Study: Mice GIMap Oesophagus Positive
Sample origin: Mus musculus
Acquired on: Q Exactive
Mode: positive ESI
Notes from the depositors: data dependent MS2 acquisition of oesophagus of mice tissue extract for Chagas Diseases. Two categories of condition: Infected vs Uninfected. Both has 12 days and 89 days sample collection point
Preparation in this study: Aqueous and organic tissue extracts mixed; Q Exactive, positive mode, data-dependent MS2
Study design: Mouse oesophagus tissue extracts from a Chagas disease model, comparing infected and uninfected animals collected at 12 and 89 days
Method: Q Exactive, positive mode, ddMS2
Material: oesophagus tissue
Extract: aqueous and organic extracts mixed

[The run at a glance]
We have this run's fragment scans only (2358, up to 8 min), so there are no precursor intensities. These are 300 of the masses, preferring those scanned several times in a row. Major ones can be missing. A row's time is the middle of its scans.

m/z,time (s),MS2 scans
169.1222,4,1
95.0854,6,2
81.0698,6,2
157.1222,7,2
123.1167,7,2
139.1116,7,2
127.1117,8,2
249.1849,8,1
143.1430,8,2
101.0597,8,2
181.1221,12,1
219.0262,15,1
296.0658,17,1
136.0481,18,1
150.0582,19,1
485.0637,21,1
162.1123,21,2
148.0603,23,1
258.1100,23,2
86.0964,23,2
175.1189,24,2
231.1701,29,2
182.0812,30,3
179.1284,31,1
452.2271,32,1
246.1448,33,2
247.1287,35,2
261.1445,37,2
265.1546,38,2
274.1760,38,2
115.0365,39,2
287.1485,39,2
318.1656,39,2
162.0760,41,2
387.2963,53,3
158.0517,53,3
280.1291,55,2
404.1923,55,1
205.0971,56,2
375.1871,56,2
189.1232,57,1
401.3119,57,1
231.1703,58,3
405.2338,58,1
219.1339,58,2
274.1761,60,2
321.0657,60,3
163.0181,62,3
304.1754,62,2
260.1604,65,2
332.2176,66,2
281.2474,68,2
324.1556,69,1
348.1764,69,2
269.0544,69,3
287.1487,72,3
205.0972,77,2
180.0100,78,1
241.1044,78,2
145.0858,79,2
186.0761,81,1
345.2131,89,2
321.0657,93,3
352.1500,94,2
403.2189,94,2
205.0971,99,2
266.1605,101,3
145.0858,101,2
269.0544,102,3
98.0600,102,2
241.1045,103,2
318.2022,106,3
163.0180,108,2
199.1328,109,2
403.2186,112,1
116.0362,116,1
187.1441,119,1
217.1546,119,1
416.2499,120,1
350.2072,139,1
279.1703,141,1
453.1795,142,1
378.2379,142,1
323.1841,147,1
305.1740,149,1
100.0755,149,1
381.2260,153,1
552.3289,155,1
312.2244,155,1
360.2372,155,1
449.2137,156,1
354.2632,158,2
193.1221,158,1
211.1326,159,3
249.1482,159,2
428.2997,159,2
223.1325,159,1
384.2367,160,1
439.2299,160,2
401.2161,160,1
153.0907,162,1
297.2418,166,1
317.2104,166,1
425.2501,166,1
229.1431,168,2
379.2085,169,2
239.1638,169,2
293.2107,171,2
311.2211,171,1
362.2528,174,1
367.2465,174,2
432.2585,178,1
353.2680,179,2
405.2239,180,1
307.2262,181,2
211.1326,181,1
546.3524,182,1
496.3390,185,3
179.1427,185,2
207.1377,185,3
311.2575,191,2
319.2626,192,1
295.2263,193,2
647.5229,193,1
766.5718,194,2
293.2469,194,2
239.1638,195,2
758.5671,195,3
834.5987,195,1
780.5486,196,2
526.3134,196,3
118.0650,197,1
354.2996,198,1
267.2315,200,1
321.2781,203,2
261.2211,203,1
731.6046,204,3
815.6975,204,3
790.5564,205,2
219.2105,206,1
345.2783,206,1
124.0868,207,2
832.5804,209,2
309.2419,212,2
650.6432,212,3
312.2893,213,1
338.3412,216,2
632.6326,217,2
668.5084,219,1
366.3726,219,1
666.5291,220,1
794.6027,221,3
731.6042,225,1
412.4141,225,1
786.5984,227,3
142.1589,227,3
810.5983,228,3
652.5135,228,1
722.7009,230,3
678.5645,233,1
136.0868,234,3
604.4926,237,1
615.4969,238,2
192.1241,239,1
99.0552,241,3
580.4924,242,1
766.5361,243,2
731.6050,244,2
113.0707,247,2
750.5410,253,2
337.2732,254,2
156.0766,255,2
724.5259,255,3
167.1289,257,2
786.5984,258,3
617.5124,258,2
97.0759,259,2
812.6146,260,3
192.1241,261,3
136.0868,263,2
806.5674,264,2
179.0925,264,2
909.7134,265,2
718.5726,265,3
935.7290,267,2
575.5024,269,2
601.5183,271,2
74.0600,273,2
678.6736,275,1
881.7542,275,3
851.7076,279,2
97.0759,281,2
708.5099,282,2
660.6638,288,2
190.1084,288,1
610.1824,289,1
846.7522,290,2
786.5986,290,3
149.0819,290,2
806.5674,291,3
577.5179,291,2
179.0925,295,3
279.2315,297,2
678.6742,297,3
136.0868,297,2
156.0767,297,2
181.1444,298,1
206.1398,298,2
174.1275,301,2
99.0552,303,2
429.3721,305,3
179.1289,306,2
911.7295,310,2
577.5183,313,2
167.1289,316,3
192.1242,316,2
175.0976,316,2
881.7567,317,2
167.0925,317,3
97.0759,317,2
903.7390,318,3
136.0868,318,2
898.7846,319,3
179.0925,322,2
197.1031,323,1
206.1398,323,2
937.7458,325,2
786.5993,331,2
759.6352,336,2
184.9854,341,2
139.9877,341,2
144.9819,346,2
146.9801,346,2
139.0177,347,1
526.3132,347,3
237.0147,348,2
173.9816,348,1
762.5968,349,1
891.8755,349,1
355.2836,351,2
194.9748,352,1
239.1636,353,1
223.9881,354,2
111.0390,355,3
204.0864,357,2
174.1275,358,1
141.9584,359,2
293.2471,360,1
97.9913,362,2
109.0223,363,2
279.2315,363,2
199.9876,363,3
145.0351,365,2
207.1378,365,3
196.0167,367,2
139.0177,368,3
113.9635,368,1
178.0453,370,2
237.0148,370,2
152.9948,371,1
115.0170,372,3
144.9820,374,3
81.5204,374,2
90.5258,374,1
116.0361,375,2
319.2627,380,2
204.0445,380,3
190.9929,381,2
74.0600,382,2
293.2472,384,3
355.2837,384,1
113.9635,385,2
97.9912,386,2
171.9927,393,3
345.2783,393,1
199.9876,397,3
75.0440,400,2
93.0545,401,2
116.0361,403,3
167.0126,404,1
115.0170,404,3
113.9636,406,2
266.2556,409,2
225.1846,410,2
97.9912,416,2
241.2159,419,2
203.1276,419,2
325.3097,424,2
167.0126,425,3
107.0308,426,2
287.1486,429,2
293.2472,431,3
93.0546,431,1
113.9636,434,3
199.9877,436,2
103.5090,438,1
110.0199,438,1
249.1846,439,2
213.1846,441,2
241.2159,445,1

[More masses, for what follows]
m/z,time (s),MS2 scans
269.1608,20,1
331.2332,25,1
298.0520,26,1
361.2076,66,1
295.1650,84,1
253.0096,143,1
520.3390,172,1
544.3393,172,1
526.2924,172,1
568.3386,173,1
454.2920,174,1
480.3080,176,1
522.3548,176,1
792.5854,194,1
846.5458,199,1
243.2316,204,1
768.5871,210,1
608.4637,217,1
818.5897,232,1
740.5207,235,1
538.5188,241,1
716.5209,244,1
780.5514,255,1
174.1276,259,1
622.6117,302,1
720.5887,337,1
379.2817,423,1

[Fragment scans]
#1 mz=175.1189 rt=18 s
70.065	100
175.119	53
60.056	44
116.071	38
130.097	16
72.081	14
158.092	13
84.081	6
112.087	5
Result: Arginine, C6H14N4O2, [M+H]+, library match (level 2). SMILES N(CCCC(N)C(=O)O)C(=N)N. Compound class: Organic acids and derivatives > Carboxylic acids and derivatives.
Fragment ions: 175.119: C6H15N4O2+ precursor; 158.092: C6H12N3O2+ (loss of NH3); 130.097: C5H12N3O+ (loss of CH3NO); 116.071: C5H10NO2+ (piece *CCCC(N)C(=O)O); 112.087: C5H10N3+ (loss of CH5NO2); 72.081: C4H10N+ (loss of C2H5N3O2); 70.065: C4H8N+ (loss of C2H7N3O2)

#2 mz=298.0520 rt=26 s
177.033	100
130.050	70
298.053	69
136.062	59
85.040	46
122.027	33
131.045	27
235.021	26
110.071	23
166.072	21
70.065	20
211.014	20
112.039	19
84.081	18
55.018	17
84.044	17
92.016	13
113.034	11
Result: [M+H]+ of C8H15N3O5S2; probably Cystinylglycine, NC(CSSCC(N)C(=O)NCC(=O)O)C(=O)O or a near isomer. (p = 0.79). Class: Carboxylic acids and derivatives.
Fragment ions: 298.053: C8H16N3O5S2+ precursor; 235.021: C7H11N2O3S2+ (loss of CH5NO2); 177.033: C5H9N2O3S+ (loss of C3H7NO2S); 166.072: C6H16NS2+ (loss of C2N2O5); 131.045: C4H7N2O3+ (loss of C4H9NO2S2); 130.050: C5H8NO3+ (loss of C3H8N2O2S2); 122.027: C3H8NO2S+ (loss of C5H8N2O3S); 113.034: C4H5N2O2+ (loss of C4H11NO3S2); 112.039: C5H6NO2+ (loss of C3H10N2O3S2); 110.071: C5H8N3+ (loss of C3H8O5S2); 92.016: C2H6NOS+; 85.040: C3H5N2O+; 84.081: C5H10N+; 84.044: C4H6NO+; 70.065: C4H8N+; 55.018: C3H3O+

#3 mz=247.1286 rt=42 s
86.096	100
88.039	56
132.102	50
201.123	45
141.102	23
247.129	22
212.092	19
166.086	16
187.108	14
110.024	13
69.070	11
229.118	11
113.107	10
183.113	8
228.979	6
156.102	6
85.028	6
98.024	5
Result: Neutral formula C10H18N2O5 ([M+H]+); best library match aspartylleucine, SMILES CC(C)CC(NC(=O)C(N)CC(=O)O)C(=O)O. A positional isomer or stereoisomer could give the same spectrum. Compound class: Organic acids and derivatives / Carboxylic acids and derivatives.
Fragment ions: 247.129: C10H19N2O5+ precursor; 229.118: C10H17N2O4+ (loss of H2O); 212.092: C10H14NO4+ (loss of H2O + NH3); 201.123: C9H17N2O3+ (loss of CH2O2); 187.108: C8H15N2O3+ (loss of C2H4O2); 183.113: C9H15N2O2+ (loss of CH2O2 + H2O); 166.086: C9H12NO2+; 156.102: C8H14NO2+ (loss of C2H5NO3); 141.102: C7H13N2O+ (loss of C3H6O4); 132.102: C6H14NO2+ (loss of C4H5NO3); 113.107: C6H13N2+ (loss of C4H6O5); 110.024: C5H4NO2+; 98.024: C4H4NO2+ (loss of C6H15NO3); 88.039: C3H6NO2+ (loss of C7H13NO3); 86.096: C5H12N+ (loss of C5H7NO5); 69.070: C5H9+ (loss of C5H10N2O5)

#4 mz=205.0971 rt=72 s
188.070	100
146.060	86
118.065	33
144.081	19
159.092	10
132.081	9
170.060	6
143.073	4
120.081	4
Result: Putatively Tryptophan (C11H12N2O2, [M+H]+): NC(Cc1c[nH]c2ccccc12)C(=O)O. Class: Organoheterocyclic compounds > Indoles and derivatives.
Fragment ions: 188.070: C11H10NO2+ (loss of NH3); 170.060: C11H8NO+ (loss of H2O + NH3); 159.092: C10H11N2+ tryptophan immonium; 146.060: C9H8NO+ (loss of C2H5NO); 144.081: C10H10N+ (loss of CH3NO2); 132.081: C9H10N+ (piece *Cc1c[nH]c2ccccc12); 118.065: C8H8N+ (piece *c1c[nH]c2ccccc12)

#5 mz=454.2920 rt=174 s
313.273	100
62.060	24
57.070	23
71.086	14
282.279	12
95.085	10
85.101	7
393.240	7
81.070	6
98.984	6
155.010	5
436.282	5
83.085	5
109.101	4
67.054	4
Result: Lipid: LPE 16:0 (C21H44NO7P, [M+H]+). The spectrum gives chain length, not branching or attachment site.
Fragment ions: 436.282: C21H43NO6P+ (loss of H2O); 393.240: C19H38O6P+ (loss of C2H7NO); 313.273: C19H37O3+ (loss of C2H8NO4P); 282.279: C18H36NO+ (loss of C3H9O6P); 155.010: C3H8O5P+; 109.101: C8H13+; 98.984: H4O4P+; 95.085: C7H11+; 85.101: C6H13+; 83.085: C6H11+; 81.070: C6H9+; 71.086: C5H11+; 67.054: C5H7+; 62.060: C2H8NO+; 57.070: C4H9+

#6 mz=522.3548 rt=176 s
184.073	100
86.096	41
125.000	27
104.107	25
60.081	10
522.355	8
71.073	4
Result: Fragments are those of a lysophosphatidylcholine. Mass fits LPC 18:1, C26H52NO7P, as [M+H]+.
Fragment ions: 522.355: C26H53NO7P+ precursor; 184.073: C5H15NO4P+; 125.000: C2H6O4P+; 104.107: C5H14NO+; 86.096: C5H12N+; 60.081: C3H10N+

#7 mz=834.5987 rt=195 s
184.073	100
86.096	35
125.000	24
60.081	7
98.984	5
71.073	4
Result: [M+H]+ of PC 40:6, C48H84NO8P (rule-based lipid annotation).
Fragment ions: 184.073: C5H15NO4P+; 125.000: C2H6O4P+; 98.984: H4O4P+; 86.096: C5H12N+; 60.081: C3H10N+

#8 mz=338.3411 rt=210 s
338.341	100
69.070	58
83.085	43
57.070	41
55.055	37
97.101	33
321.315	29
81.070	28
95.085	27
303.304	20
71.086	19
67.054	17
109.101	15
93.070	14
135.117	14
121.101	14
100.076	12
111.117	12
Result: [M+H]+ of FA 22:1 amide, C22H43NO; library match, given at the level the spectrum supports. Belongs to fatty acid amide.
Fragment ions: 338.341: C22H44NO+ precursor; 321.315: C22H41O+ (loss of NH3); 303.304: C22H39+ (loss of H2O + NH3); 135.117: C10H15+; 111.117: C8H15+; 109.101: C8H13+; 100.076: C5H10NO+; 97.101: C7H13+; 95.085: C7H11+; 93.070: C7H9+; 83.085: C6H11+; 81.070: C6H9+; 71.086: C5H11+; 69.070: C5H9+; 67.054: C5H7+; 57.070: C4H9+; 55.055: C4H7+

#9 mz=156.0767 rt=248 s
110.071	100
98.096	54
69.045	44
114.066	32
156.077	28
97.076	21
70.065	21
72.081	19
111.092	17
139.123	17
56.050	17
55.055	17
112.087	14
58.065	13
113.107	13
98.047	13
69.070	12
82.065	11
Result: Likely histidine, NC(Cc1c[nH]cn1)C(=O)O (C6H9N3O2, [M+H]+). (p = 0.71).
Ranked candidates for C6H9N3O2 [M+H]+: histidine, NC(Cc1c[nH]cn1)C(=O)O: 71%; other: 29%
Fragment ions: 156.077: C6H10N3O2+ precursor; 114.066: C4H8N3O+ (loss of C2H2O); 112.087: C5H10N3+ (loss of CO2); 110.071: C5H8N3+ histidine immonium; 97.076: C5H9N2+ (loss of CHNO2); 82.065: C5H8N+ (loss of CH2N2O2); 72.081: C4H10N+ (loss of C2N2O2); 70.065: C4H8N+ (loss of C2H2N2O2); 69.070: C5H9+ (loss of CHN3O2); 69.045: C3H5N2+ (loss of C3H5NO2); 58.065: C3H8N+ (loss of C3H2N2O2); 56.050: C3H6N+ (loss of C3H4N2O2); 55.055: C4H7+ (loss of C2H3N3O2)

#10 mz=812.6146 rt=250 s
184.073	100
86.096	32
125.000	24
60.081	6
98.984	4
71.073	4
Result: Level 3: PC 38:3 | C46H86NO8P | [M+H]+.
Fragment ions: 184.073: C5H15NO4P+; 125.000: C2H6O4P+; 98.984: H4O4P+; 86.096: C5H12N+; 60.081: C3H10N+

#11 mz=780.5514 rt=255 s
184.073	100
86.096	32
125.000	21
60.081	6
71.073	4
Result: Lipid: PC 36:5 (C44H78NO8P, [M+H]+).
Fragment ions: 184.073: C5H15NO4P+; 125.000: C2H6O4P+; 86.096: C5H12N+; 60.081: C3H10N+

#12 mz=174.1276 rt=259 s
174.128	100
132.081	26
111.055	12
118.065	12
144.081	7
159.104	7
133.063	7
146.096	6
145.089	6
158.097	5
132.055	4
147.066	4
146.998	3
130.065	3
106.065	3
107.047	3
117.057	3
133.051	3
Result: Likely 2,2,4-Trimethyl-1,2-dihydroquinoline, CC1=CC(C)(C)Nc2ccccc21 (C12H15N, [M+H]+). (p = 0.81). Class: Quinolines and derivatives.
Ranked candidates for C12H15N [M+H]+: 2,2,4-Trimethyl-1,2-dihydroquinoline, CC1=CC(C)(C)Nc2ccccc21: 81%; other: 19%
Fragment ions: 174.128: C12H16N+ precursor; 159.104: C11H13N+•; 158.097: C11H12N+ (loss of CH4); 146.096: C10H12N+ (loss of C2H4); 145.089: C10H11N+•; 144.081: C10H10N+ (loss of C2H6); 132.081: C9H10N+ (loss of C3H6); 130.065: C9H8N+ (loss of C3H8); 118.065: C8H8N+ (loss of C4H8); 117.057: C8H7N+•; 106.065: C7H8N+ (loss of C5H8)

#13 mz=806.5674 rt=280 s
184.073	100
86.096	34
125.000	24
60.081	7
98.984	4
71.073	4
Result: [M+H]+ of PC 38:6, C46H80NO8P (rule-based lipid annotation).
Fragment ions: 184.073: C5H15NO4P+; 125.000: C2H6O4P+; 98.984: H4O4P+; 86.096: C5H12N+; 60.081: C3H10N+

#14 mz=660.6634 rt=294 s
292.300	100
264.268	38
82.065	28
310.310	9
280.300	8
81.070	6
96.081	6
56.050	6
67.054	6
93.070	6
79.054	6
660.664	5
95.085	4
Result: Fragments are those of a ceramide. Mass fits Cer 44:1;O2, C44H87NO3, as [M+H-H2O]+.
Fragment ions: 660.664: C44H86NO2+ precursor; 310.310: C20H40NO+; 292.300: C20H38N+; 280.300: C19H38N+; 264.268: C18H34N+; 96.081: C6H10N+; 95.085: C7H11+; 93.070: C7H9+; 82.065: C5H8N+; 81.070: C6H9+; 79.054: C6H7+; 67.054: C5H7+; 56.050: C3H6N+

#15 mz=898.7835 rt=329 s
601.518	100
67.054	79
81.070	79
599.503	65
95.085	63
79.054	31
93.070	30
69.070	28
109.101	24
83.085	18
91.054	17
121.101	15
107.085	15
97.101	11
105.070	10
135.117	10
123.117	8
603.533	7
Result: triacylglycerol; TG 54:5; C57H100O6; [M+NH4]+. Only the total of carbons and double bonds is known.
Fragment ions: 603.533: C39H71O4+; 601.518: C39H69O4+; 599.503: C39H67O4+; 135.117: C10H15+; 123.117: C9H15+; 109.101: C8H13+; 107.085: C8H11+; 105.070: C8H9+; 97.101: C7H13+; 95.085: C7H11+; 93.070: C7H9+; 91.054: C7H7+; 83.085: C6H11+; 81.070: C6H9+; 79.054: C6H7+; 69.070: C5H9+; 67.054: C5H7+

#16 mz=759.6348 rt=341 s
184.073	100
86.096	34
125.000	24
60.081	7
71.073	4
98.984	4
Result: [M+H]+ of SM 38:1;O2, C43H87N2O6P (rule-based lipid annotation).
Fragment ions: 184.073: C5H15NO4P+; 125.000: C2H6O4P+; 98.984: H4O4P+; 86.096: C5H12N+; 60.081: C3H10N+

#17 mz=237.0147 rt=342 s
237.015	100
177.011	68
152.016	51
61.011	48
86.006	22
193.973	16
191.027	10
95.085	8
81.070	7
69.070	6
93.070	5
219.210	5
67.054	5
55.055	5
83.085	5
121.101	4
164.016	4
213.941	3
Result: Tentatively 2-(4,5-dihydro-1,3-thiazol-2-yl)-1,3-benzothiazol-6-ol, Oc1ccc2nc(C3=NCCS3)sc2c1 (C10H8N2OS2, [M+H]+). (p = 0.52). Class: Benzothiazoles.
Ranked candidates for C10H8N2OS2 [M+H]+: 2-(4,5-dihydro-1,3-thiazol-2-yl)-1,3-benzothiazol-6-ol, Oc1ccc2nc(C3=NCCS3)sc2c1: 52%; 2-(4,5-dihydro-1,3-thiazol-2-yl)-1,2-benzothiazol-3-one, O=c1c2ccccc2sn1C1=NCCS1: 4%; 2-(4,5-dihydro-1,3-thiazol-2-yl)-1,3-benzothiazol-4-ol, Oc1cccc2sc(C3=NCCS3)nc12: 4%; other: 40%
Fragment ions: 237.015: C10H9N2OS2+ precursor; 191.027: C9H7N2OS+ (loss of CH2S); 177.011: C8H5N2OS+ (loss of C2H4S); 164.016: C8H6NOS+ (loss of C2H3NS); 152.016: C7H6NOS+ (loss of C3H3NS); 86.006: C3H4NS+ (loss of C7H5NOS); 61.011: C2H5S+ (loss of C8H4N2OS)

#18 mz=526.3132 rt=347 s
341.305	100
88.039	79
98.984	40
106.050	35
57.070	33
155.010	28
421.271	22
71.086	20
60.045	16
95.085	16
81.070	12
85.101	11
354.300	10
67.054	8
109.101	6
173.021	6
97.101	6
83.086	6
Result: Lipid LPS 18:0 (C24H48NO9P, [M+H]+); chains and positions are not fixed. (p = 0.95).
Fragment ions: 421.271: C21H42O6P+ (loss of C3H7NO3); 354.300: C21H40NO3+ (loss of C3H9O6P); 341.305: C21H41O3+ (loss of C3H8NO6P); 173.021: C3H10O6P+; 155.010: C3H8O5P+; 109.101: C8H13+; 106.050: C3H8NO3+; 98.984: H4O4P+; 97.101: C7H13+; 95.085: C7H11+; 88.039: C3H6NO2+; 85.101: C6H13+; 83.086: C6H11+; 81.070: C6H9+; 71.086: C5H11+; 67.054: C5H7+; 60.045: C2H6NO+; 57.070: C4H9+

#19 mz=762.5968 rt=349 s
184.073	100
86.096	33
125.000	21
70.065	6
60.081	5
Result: PC 34:0, C42H84NO8P, [M+H]+; phosphatidylcholine by its class-specific fragments. Only the total of carbons and double bonds is known.
Fragment ions: 184.073: C5H15NO4P+; 125.000: C2H6O4P+; 86.096: C5H12N+; 70.065: C4H8N+; 60.081: C3H10N+

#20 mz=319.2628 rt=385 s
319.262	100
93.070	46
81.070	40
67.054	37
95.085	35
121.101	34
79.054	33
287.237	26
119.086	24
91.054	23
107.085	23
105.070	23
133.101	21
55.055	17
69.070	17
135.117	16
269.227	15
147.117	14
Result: Tentatively the lipid FA 20:3;O methyl ester (C21H36O3, [M+H-H2O]+). (p = 0.74).
Fragment ions: 319.262: C21H35O2+ precursor; 287.237: C20H31O+ (loss of CH4O); 269.227: C20H29+; 147.117: C11H15+ (loss of C10H20O2); 135.117: C10H15+ (loss of C11H20O2); 133.101: C10H13+ (loss of C11H22O2); 119.086: C9H11+; 107.085: C8H11+; 105.070: C8H9+; 95.085: C7H11+; 93.070: C7H9+; 91.054: C7H7+; 81.070: C6H9+; 79.054: C6H7+; 69.070: C5H9+; 67.054: C5H7+; 55.055: C4H7+

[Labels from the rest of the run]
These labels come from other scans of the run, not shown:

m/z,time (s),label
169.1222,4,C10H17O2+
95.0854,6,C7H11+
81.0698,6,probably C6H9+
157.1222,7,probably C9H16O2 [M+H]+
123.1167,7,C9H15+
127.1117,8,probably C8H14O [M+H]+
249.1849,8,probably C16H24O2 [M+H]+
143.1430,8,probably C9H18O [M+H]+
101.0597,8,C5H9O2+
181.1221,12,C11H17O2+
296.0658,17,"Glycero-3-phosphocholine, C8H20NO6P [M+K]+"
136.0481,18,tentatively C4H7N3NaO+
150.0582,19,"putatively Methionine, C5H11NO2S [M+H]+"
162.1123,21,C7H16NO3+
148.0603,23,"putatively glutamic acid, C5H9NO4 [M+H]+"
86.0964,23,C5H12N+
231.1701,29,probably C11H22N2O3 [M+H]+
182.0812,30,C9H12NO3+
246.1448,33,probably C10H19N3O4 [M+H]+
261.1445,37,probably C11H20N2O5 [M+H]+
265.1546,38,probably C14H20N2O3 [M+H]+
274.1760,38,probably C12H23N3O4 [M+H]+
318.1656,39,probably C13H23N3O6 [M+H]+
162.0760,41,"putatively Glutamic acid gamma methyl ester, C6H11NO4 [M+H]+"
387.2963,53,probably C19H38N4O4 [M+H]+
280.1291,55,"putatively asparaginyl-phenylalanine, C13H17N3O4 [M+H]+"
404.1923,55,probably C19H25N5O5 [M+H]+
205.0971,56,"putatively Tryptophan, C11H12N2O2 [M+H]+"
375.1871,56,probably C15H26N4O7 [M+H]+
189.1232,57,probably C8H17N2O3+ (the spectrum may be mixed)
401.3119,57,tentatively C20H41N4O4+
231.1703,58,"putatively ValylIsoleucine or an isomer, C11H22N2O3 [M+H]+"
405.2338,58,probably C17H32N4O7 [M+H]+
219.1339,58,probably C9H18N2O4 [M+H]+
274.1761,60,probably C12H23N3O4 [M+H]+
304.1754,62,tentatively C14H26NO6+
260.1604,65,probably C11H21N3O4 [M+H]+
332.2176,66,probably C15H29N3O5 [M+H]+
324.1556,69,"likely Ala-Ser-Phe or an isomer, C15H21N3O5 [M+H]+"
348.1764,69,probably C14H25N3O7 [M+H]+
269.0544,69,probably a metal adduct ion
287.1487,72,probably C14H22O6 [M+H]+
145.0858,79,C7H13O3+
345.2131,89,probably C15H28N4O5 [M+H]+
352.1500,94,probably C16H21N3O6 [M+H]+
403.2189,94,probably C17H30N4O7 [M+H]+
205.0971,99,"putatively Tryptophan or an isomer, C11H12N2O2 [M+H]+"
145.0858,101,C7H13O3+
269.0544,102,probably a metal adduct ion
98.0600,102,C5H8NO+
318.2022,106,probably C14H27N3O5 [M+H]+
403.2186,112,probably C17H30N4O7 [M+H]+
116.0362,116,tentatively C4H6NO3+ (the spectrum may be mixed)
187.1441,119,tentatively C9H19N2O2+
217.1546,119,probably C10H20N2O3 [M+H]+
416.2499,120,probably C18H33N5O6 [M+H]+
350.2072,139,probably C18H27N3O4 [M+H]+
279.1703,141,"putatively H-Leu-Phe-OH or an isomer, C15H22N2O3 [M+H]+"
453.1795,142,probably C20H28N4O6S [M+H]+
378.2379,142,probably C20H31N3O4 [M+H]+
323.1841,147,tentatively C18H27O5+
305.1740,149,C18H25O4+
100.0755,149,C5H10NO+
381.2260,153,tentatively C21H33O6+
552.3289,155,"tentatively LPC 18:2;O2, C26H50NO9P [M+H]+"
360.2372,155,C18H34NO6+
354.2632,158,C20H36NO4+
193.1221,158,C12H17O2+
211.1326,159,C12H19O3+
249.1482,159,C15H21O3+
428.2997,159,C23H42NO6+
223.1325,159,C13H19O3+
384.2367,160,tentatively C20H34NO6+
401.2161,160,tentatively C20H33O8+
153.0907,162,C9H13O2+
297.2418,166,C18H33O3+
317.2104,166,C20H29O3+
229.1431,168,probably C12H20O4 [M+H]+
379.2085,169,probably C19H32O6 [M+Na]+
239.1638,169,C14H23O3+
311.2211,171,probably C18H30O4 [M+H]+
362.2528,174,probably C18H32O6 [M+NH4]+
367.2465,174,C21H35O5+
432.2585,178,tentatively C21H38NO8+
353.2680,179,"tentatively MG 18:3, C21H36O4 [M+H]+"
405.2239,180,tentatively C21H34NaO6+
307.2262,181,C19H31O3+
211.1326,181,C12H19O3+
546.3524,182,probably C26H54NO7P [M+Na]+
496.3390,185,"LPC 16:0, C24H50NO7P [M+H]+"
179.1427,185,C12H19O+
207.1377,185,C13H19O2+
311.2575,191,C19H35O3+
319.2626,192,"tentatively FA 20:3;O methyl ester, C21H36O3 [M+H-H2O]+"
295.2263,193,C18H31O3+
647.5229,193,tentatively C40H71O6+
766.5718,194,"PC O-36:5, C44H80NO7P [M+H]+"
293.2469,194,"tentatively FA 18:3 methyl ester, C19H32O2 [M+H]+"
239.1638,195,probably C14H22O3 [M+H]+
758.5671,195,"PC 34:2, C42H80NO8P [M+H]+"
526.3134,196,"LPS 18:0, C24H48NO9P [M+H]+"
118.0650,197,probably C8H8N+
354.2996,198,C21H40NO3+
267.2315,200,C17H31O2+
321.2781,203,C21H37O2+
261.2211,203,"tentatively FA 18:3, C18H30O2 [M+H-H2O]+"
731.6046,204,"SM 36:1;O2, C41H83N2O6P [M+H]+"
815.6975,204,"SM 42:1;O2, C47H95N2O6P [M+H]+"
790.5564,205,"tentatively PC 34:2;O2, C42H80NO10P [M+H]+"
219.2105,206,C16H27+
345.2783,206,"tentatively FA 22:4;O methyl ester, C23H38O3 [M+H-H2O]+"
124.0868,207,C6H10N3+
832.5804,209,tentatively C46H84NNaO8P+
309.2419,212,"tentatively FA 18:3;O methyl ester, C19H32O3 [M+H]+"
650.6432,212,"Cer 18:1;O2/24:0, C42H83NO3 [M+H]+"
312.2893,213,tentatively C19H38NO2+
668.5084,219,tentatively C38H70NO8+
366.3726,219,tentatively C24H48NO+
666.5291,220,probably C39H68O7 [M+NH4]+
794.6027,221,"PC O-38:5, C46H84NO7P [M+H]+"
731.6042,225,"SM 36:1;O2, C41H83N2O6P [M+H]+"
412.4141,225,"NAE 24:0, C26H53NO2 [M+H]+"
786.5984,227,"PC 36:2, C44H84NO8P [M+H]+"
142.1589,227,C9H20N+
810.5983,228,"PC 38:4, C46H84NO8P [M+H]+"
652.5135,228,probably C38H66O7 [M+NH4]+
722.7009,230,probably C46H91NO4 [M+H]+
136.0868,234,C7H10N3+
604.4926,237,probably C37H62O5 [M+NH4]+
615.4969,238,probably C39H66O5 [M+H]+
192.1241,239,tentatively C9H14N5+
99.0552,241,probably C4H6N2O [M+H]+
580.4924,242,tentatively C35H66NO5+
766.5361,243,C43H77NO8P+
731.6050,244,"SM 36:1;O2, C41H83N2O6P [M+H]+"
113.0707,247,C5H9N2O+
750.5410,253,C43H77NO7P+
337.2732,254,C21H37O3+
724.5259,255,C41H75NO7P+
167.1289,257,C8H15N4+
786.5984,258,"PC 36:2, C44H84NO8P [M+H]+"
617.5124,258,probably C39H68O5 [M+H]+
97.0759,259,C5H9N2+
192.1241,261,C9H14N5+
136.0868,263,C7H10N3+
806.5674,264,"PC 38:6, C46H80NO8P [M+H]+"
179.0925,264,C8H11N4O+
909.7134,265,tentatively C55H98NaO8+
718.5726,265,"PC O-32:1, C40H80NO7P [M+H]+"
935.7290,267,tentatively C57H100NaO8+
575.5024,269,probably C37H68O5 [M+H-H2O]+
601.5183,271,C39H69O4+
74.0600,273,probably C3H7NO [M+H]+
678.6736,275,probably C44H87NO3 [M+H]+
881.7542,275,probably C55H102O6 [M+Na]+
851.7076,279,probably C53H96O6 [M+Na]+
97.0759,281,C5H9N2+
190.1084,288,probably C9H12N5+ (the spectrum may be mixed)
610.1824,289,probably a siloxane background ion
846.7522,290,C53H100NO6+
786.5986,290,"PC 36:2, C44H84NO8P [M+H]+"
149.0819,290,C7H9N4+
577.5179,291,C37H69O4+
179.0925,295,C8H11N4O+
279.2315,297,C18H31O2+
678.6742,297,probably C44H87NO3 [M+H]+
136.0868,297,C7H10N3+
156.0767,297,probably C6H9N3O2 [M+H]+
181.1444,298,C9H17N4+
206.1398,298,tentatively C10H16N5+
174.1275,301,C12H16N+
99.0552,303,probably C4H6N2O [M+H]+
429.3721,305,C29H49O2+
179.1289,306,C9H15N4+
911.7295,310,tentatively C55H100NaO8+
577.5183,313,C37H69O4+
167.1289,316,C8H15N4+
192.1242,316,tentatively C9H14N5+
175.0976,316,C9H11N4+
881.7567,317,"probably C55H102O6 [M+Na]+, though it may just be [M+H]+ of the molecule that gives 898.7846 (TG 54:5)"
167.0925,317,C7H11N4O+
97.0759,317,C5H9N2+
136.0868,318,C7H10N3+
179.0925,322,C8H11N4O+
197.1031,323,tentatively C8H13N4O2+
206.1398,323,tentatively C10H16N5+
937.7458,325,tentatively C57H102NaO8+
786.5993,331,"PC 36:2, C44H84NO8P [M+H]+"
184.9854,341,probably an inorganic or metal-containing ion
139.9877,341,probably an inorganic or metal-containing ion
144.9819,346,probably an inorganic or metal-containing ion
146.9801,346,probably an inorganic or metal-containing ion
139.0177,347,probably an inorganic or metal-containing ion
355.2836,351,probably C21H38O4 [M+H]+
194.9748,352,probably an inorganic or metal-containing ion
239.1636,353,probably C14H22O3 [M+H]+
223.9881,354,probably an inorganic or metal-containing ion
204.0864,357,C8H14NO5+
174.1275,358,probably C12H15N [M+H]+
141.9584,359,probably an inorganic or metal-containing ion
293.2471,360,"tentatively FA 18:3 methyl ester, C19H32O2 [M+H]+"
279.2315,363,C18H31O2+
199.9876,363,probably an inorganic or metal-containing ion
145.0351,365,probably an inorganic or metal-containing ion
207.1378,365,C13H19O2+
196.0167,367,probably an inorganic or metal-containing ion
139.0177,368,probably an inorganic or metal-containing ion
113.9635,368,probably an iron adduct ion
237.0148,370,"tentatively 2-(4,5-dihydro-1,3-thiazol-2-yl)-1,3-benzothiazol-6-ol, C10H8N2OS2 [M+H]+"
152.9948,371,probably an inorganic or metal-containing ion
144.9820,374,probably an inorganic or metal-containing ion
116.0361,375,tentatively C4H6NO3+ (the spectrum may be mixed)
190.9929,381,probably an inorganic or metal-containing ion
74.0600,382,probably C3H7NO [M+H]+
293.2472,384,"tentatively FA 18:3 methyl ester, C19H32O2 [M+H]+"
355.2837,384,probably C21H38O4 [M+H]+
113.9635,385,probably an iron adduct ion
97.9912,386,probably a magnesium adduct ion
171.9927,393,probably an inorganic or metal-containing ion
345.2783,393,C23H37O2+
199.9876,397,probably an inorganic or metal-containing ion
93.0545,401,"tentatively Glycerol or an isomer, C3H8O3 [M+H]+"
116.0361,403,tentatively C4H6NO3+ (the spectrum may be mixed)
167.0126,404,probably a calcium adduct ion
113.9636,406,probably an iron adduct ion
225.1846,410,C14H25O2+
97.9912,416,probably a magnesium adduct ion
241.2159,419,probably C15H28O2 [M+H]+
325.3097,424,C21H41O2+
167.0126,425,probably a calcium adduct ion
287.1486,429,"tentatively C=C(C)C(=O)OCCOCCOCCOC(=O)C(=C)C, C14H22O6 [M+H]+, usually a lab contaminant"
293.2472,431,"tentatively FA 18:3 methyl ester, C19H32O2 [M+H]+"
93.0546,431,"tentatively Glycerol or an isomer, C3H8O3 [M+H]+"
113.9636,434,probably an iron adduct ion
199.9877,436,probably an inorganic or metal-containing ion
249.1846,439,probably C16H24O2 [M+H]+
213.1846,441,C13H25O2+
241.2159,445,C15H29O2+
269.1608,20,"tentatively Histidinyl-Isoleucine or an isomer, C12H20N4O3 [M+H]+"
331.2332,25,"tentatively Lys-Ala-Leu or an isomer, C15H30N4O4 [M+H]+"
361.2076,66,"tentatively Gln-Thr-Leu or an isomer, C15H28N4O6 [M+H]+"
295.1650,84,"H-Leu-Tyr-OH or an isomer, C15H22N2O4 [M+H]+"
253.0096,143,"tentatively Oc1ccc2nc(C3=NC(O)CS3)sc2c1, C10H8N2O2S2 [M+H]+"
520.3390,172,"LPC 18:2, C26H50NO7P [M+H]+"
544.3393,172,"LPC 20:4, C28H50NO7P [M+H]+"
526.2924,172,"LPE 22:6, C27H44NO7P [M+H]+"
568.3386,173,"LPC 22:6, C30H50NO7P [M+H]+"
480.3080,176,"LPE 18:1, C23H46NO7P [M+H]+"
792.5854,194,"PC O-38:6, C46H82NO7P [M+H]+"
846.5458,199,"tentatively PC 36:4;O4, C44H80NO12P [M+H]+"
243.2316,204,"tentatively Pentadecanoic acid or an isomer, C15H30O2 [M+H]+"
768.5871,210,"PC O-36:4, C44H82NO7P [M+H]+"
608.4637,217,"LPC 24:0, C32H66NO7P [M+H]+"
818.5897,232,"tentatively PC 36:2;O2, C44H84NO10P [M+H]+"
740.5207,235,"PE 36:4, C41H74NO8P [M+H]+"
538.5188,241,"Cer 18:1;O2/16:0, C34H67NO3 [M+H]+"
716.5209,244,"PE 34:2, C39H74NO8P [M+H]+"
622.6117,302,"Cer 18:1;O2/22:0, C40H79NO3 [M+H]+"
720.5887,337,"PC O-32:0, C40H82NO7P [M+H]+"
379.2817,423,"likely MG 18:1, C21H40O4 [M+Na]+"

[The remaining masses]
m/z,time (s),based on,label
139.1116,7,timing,probably [M+H-H2O]+ of the molecule that gives 157.1222 (C9H16O2)
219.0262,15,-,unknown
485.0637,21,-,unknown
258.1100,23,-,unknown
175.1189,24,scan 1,"putatively Arginine, C6H14N4O2 [M+H]+"
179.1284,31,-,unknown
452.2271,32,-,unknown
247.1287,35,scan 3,"putatively aspartylleucine or an isomer, C10H18N2O5 [M+H]+"
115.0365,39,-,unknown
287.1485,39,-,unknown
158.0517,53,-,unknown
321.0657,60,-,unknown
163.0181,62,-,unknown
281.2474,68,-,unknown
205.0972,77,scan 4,"putatively Tryptophan, C11H12N2O2 [M+H]+"
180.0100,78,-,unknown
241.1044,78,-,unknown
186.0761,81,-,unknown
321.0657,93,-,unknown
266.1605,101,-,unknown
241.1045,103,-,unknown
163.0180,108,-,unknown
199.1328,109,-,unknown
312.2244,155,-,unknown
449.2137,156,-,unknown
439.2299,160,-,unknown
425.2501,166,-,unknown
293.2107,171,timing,probably [M+H-H2O]+ of the molecule that gives 311.2211 (C18H30O4)
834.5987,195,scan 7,"PC 40:6, C48H84NO8P [M+H]+"
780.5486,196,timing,probably [M+Na]+ of the molecule that gives 758.5671 (PC 34:2)
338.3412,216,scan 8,"putatively FA 22:1 amide, C22H43NO [M+H]+, usually a lab contaminant"
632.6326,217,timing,probably [M+H-H2O]+ of the molecule that gives 650.6432 (Cer 18:1;O2/24:0)
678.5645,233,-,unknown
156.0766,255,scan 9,"likely histidine, C6H9N3O2 [M+H]+"
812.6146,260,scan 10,"PC 38:3, C46H86NO8P [M+H]+"
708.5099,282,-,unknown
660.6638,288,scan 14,"Cer 44:1;O2, C44H87NO3 [M+H-H2O]+"
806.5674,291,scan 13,"PC 38:6, C46H80NO8P [M+H]+"
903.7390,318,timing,probably [M+Na]+ of the molecule that gives 898.7846 (TG 54:5)
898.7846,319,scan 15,"TG 54:5, C57H100O6 [M+NH4]+"
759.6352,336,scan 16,"SM 38:1;O2, C43H87N2O6P [M+H]+"
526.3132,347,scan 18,"LPS 18:0, C24H48NO9P [M+H]+"
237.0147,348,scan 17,"tentatively 2-(4,5-dihydro-1,3-thiazol-2-yl)-1,3-benzothiazol-6-ol, C10H8N2OS2 [M+H]+"
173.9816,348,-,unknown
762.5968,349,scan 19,"PC 34:0, C42H84NO8P [M+H]+"
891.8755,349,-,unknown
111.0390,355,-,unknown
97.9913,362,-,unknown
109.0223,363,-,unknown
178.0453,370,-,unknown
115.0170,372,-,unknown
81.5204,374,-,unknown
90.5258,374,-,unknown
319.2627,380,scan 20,"tentatively FA 20:3;O methyl ester, C21H36O3 [M+H-H2O]+"
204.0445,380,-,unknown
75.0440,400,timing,probably [M+H-H2O]+ of the molecule that gives 93.0545 (tentatively Glycerol or an isomer)
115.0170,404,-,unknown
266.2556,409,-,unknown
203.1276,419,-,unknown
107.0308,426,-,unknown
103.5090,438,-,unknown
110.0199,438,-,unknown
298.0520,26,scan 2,"likely Cystinylglycine or an isomer, C8H15N3O5S2 [M+H]+"
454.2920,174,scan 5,"LPE 16:0, C21H44NO7P [M+H]+"
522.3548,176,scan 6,"LPC 18:1, C26H52NO7P [M+H]+"
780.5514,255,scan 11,"PC 36:5, C44H78NO8P [M+H]+"
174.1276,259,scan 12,"likely 2,2,4-Trimethyl-1,2-dihydroquinoline, C12H15N [M+H]+, usually a lab contaminant"

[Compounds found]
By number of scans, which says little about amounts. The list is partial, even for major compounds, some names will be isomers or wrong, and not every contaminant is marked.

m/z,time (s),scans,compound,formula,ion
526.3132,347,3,LPS 18:0,C24H48NO9P,[M+H]+
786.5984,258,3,PC 36:2,C44H84NO8P,[M+H]+
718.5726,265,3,PC O-32:1,C40H80NO7P,[M+H]+
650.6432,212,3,Cer 18:1;O2/24:0,C42H83NO3,[M+H]+
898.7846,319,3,TG 54:5,C57H100O6,[M+NH4]+
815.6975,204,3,SM 42:1;O2,C47H95N2O6P,[M+H]+
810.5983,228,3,PC 38:4,C46H84NO8P,[M+H]+
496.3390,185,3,LPC 16:0,C24H50NO7P,[M+H]+
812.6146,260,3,PC 38:3,C46H86NO8P,[M+H]+
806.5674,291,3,PC 38:6,C46H80NO8P,[M+H]+
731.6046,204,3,SM 36:1;O2,C41H83N2O6P,[M+H]+
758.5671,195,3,PC 34:2,C42H80NO8P,[M+H]+
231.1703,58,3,putatively ValylIsoleucine or an isomer,C11H22N2O3,[M+H]+
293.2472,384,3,tentatively FA 18:3 methyl ester,C19H32O2,[M+H]+
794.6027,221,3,PC O-38:5,C46H84NO7P,[M+H]+
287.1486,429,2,"tentatively C=C(C)C(=O)OCCOCCOCCOC(=O)C(=C)C, usually a lab contaminant",C14H22O6,[M+H]+
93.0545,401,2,tentatively Glycerol or an isomer,C3H8O3,[M+H]+
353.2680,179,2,tentatively MG 18:3,C21H36O4,[M+H]+
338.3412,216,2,"putatively FA 22:1 amide, usually a lab contaminant",C22H43NO,[M+H]+
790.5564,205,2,tentatively PC 34:2;O2,C42H80NO10P,[M+H]+
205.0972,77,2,putatively Tryptophan,C11H12N2O2,[M+H]+
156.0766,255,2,likely histidine,C6H9N3O2,[M+H]+
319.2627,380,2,tentatively FA 20:3;O methyl ester,C21H36O3,[M+H-H2O]+
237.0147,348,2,"tentatively 2-(4,5-dihydro-1,3-thiazol-2-yl)-1,3-benzothiazol-6-ol",C10H8N2OS2,[M+H]+
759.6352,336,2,SM 38:1;O2,C43H87N2O6P,[M+H]+
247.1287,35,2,putatively aspartylleucine or an isomer,C10H18N2O5,[M+H]+
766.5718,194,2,PC O-36:5,C44H80NO7P,[M+H]+
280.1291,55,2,putatively asparaginyl-phenylalanine,C13H17N3O4,[M+H]+
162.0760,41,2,putatively Glutamic acid gamma methyl ester,C6H11NO4,[M+H]+
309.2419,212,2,tentatively FA 18:3;O methyl ester,C19H32O3,[M+H]+
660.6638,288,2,Cer 44:1;O2,C44H87NO3,[M+H-H2O]+
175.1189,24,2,putatively Arginine,C6H14N4O2,[M+H]+
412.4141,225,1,NAE 24:0,C26H53NO2,[M+H]+
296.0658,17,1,Glycero-3-phosphocholine,C8H20NO6P,[M+K]+
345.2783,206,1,tentatively FA 22:4;O methyl ester,C23H38O3,[M+H-H2O]+
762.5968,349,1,PC 34:0,C42H84NO8P,[M+H]+
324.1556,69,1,likely Ala-Ser-Phe or an isomer,C15H21N3O5,[M+H]+
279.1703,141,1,putatively H-Leu-Phe-OH or an isomer,C15H22N2O3,[M+H]+
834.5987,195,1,PC 40:6,C48H84NO8P,[M+H]+
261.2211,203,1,tentatively FA 18:3,C18H30O2,[M+H-H2O]+
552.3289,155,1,tentatively LPC 18:2;O2,C26H50NO9P,[M+H]+
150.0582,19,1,putatively Methionine,C5H11NO2S,[M+H]+
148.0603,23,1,putatively glutamic acid,C5H9NO4,[M+H]+
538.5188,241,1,Cer 18:1;O2/16:0,C34H67NO3,[M+H]+
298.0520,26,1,likely Cystinylglycine or an isomer,C8H15N3O5S2,[M+H]+
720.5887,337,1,PC O-32:0,C40H82NO7P,[M+H]+
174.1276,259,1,"likely 2,2,4-Trimethyl-1,2-dihydroquinoline, usually a lab contaminant",C12H15N,[M+H]+
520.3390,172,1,LPC 18:2,C26H50NO7P,[M+H]+
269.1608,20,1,tentatively Histidinyl-Isoleucine or an isomer,C12H20N4O3,[M+H]+
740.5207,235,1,PE 36:4,C41H74NO8P,[M+H]+
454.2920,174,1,LPE 16:0,C21H44NO7P,[M+H]+
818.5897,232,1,tentatively PC 36:2;O2,C44H84NO10P,[M+H]+
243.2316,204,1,tentatively Pentadecanoic acid or an isomer,C15H30O2,[M+H]+
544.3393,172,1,LPC 20:4,C28H50NO7P,[M+H]+
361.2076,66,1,tentatively Gln-Thr-Leu or an isomer,C15H28N4O6,[M+H]+
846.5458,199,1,tentatively PC 36:4;O4,C44H80NO12P,[M+H]+
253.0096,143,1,tentatively Oc1ccc2nc(C3=NC(O)CS3)sc2c1,C10H8N2O2S2,[M+H]+
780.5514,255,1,PC 36:5,C44H78NO8P,[M+H]+
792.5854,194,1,PC O-38:6,C46H82NO7P,[M+H]+
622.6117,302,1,Cer 18:1;O2/22:0,C40H79NO3,[M+H]+
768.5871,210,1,PC O-36:4,C44H82NO7P,[M+H]+
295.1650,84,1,H-Leu-Tyr-OH or an isomer,C15H22N2O4,[M+H]+
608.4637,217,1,LPC 24:0,C32H66NO7P,[M+H]+
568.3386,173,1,LPC 22:6,C30H50NO7P,[M+H]+
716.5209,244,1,PE 34:2,C39H74NO8P,[M+H]+
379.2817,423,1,likely MG 18:1,C21H40O4,[M+Na]+
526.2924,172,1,LPE 22:6,C27H44NO7P,[M+H]+
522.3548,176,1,LPC 18:1,C26H52NO7P,[M+H]+
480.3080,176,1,LPE 18:1,C23H46NO7P,[M+H]+
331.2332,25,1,tentatively Lys-Ala-Leu or an isomer,C15H30N4O4,[M+H]+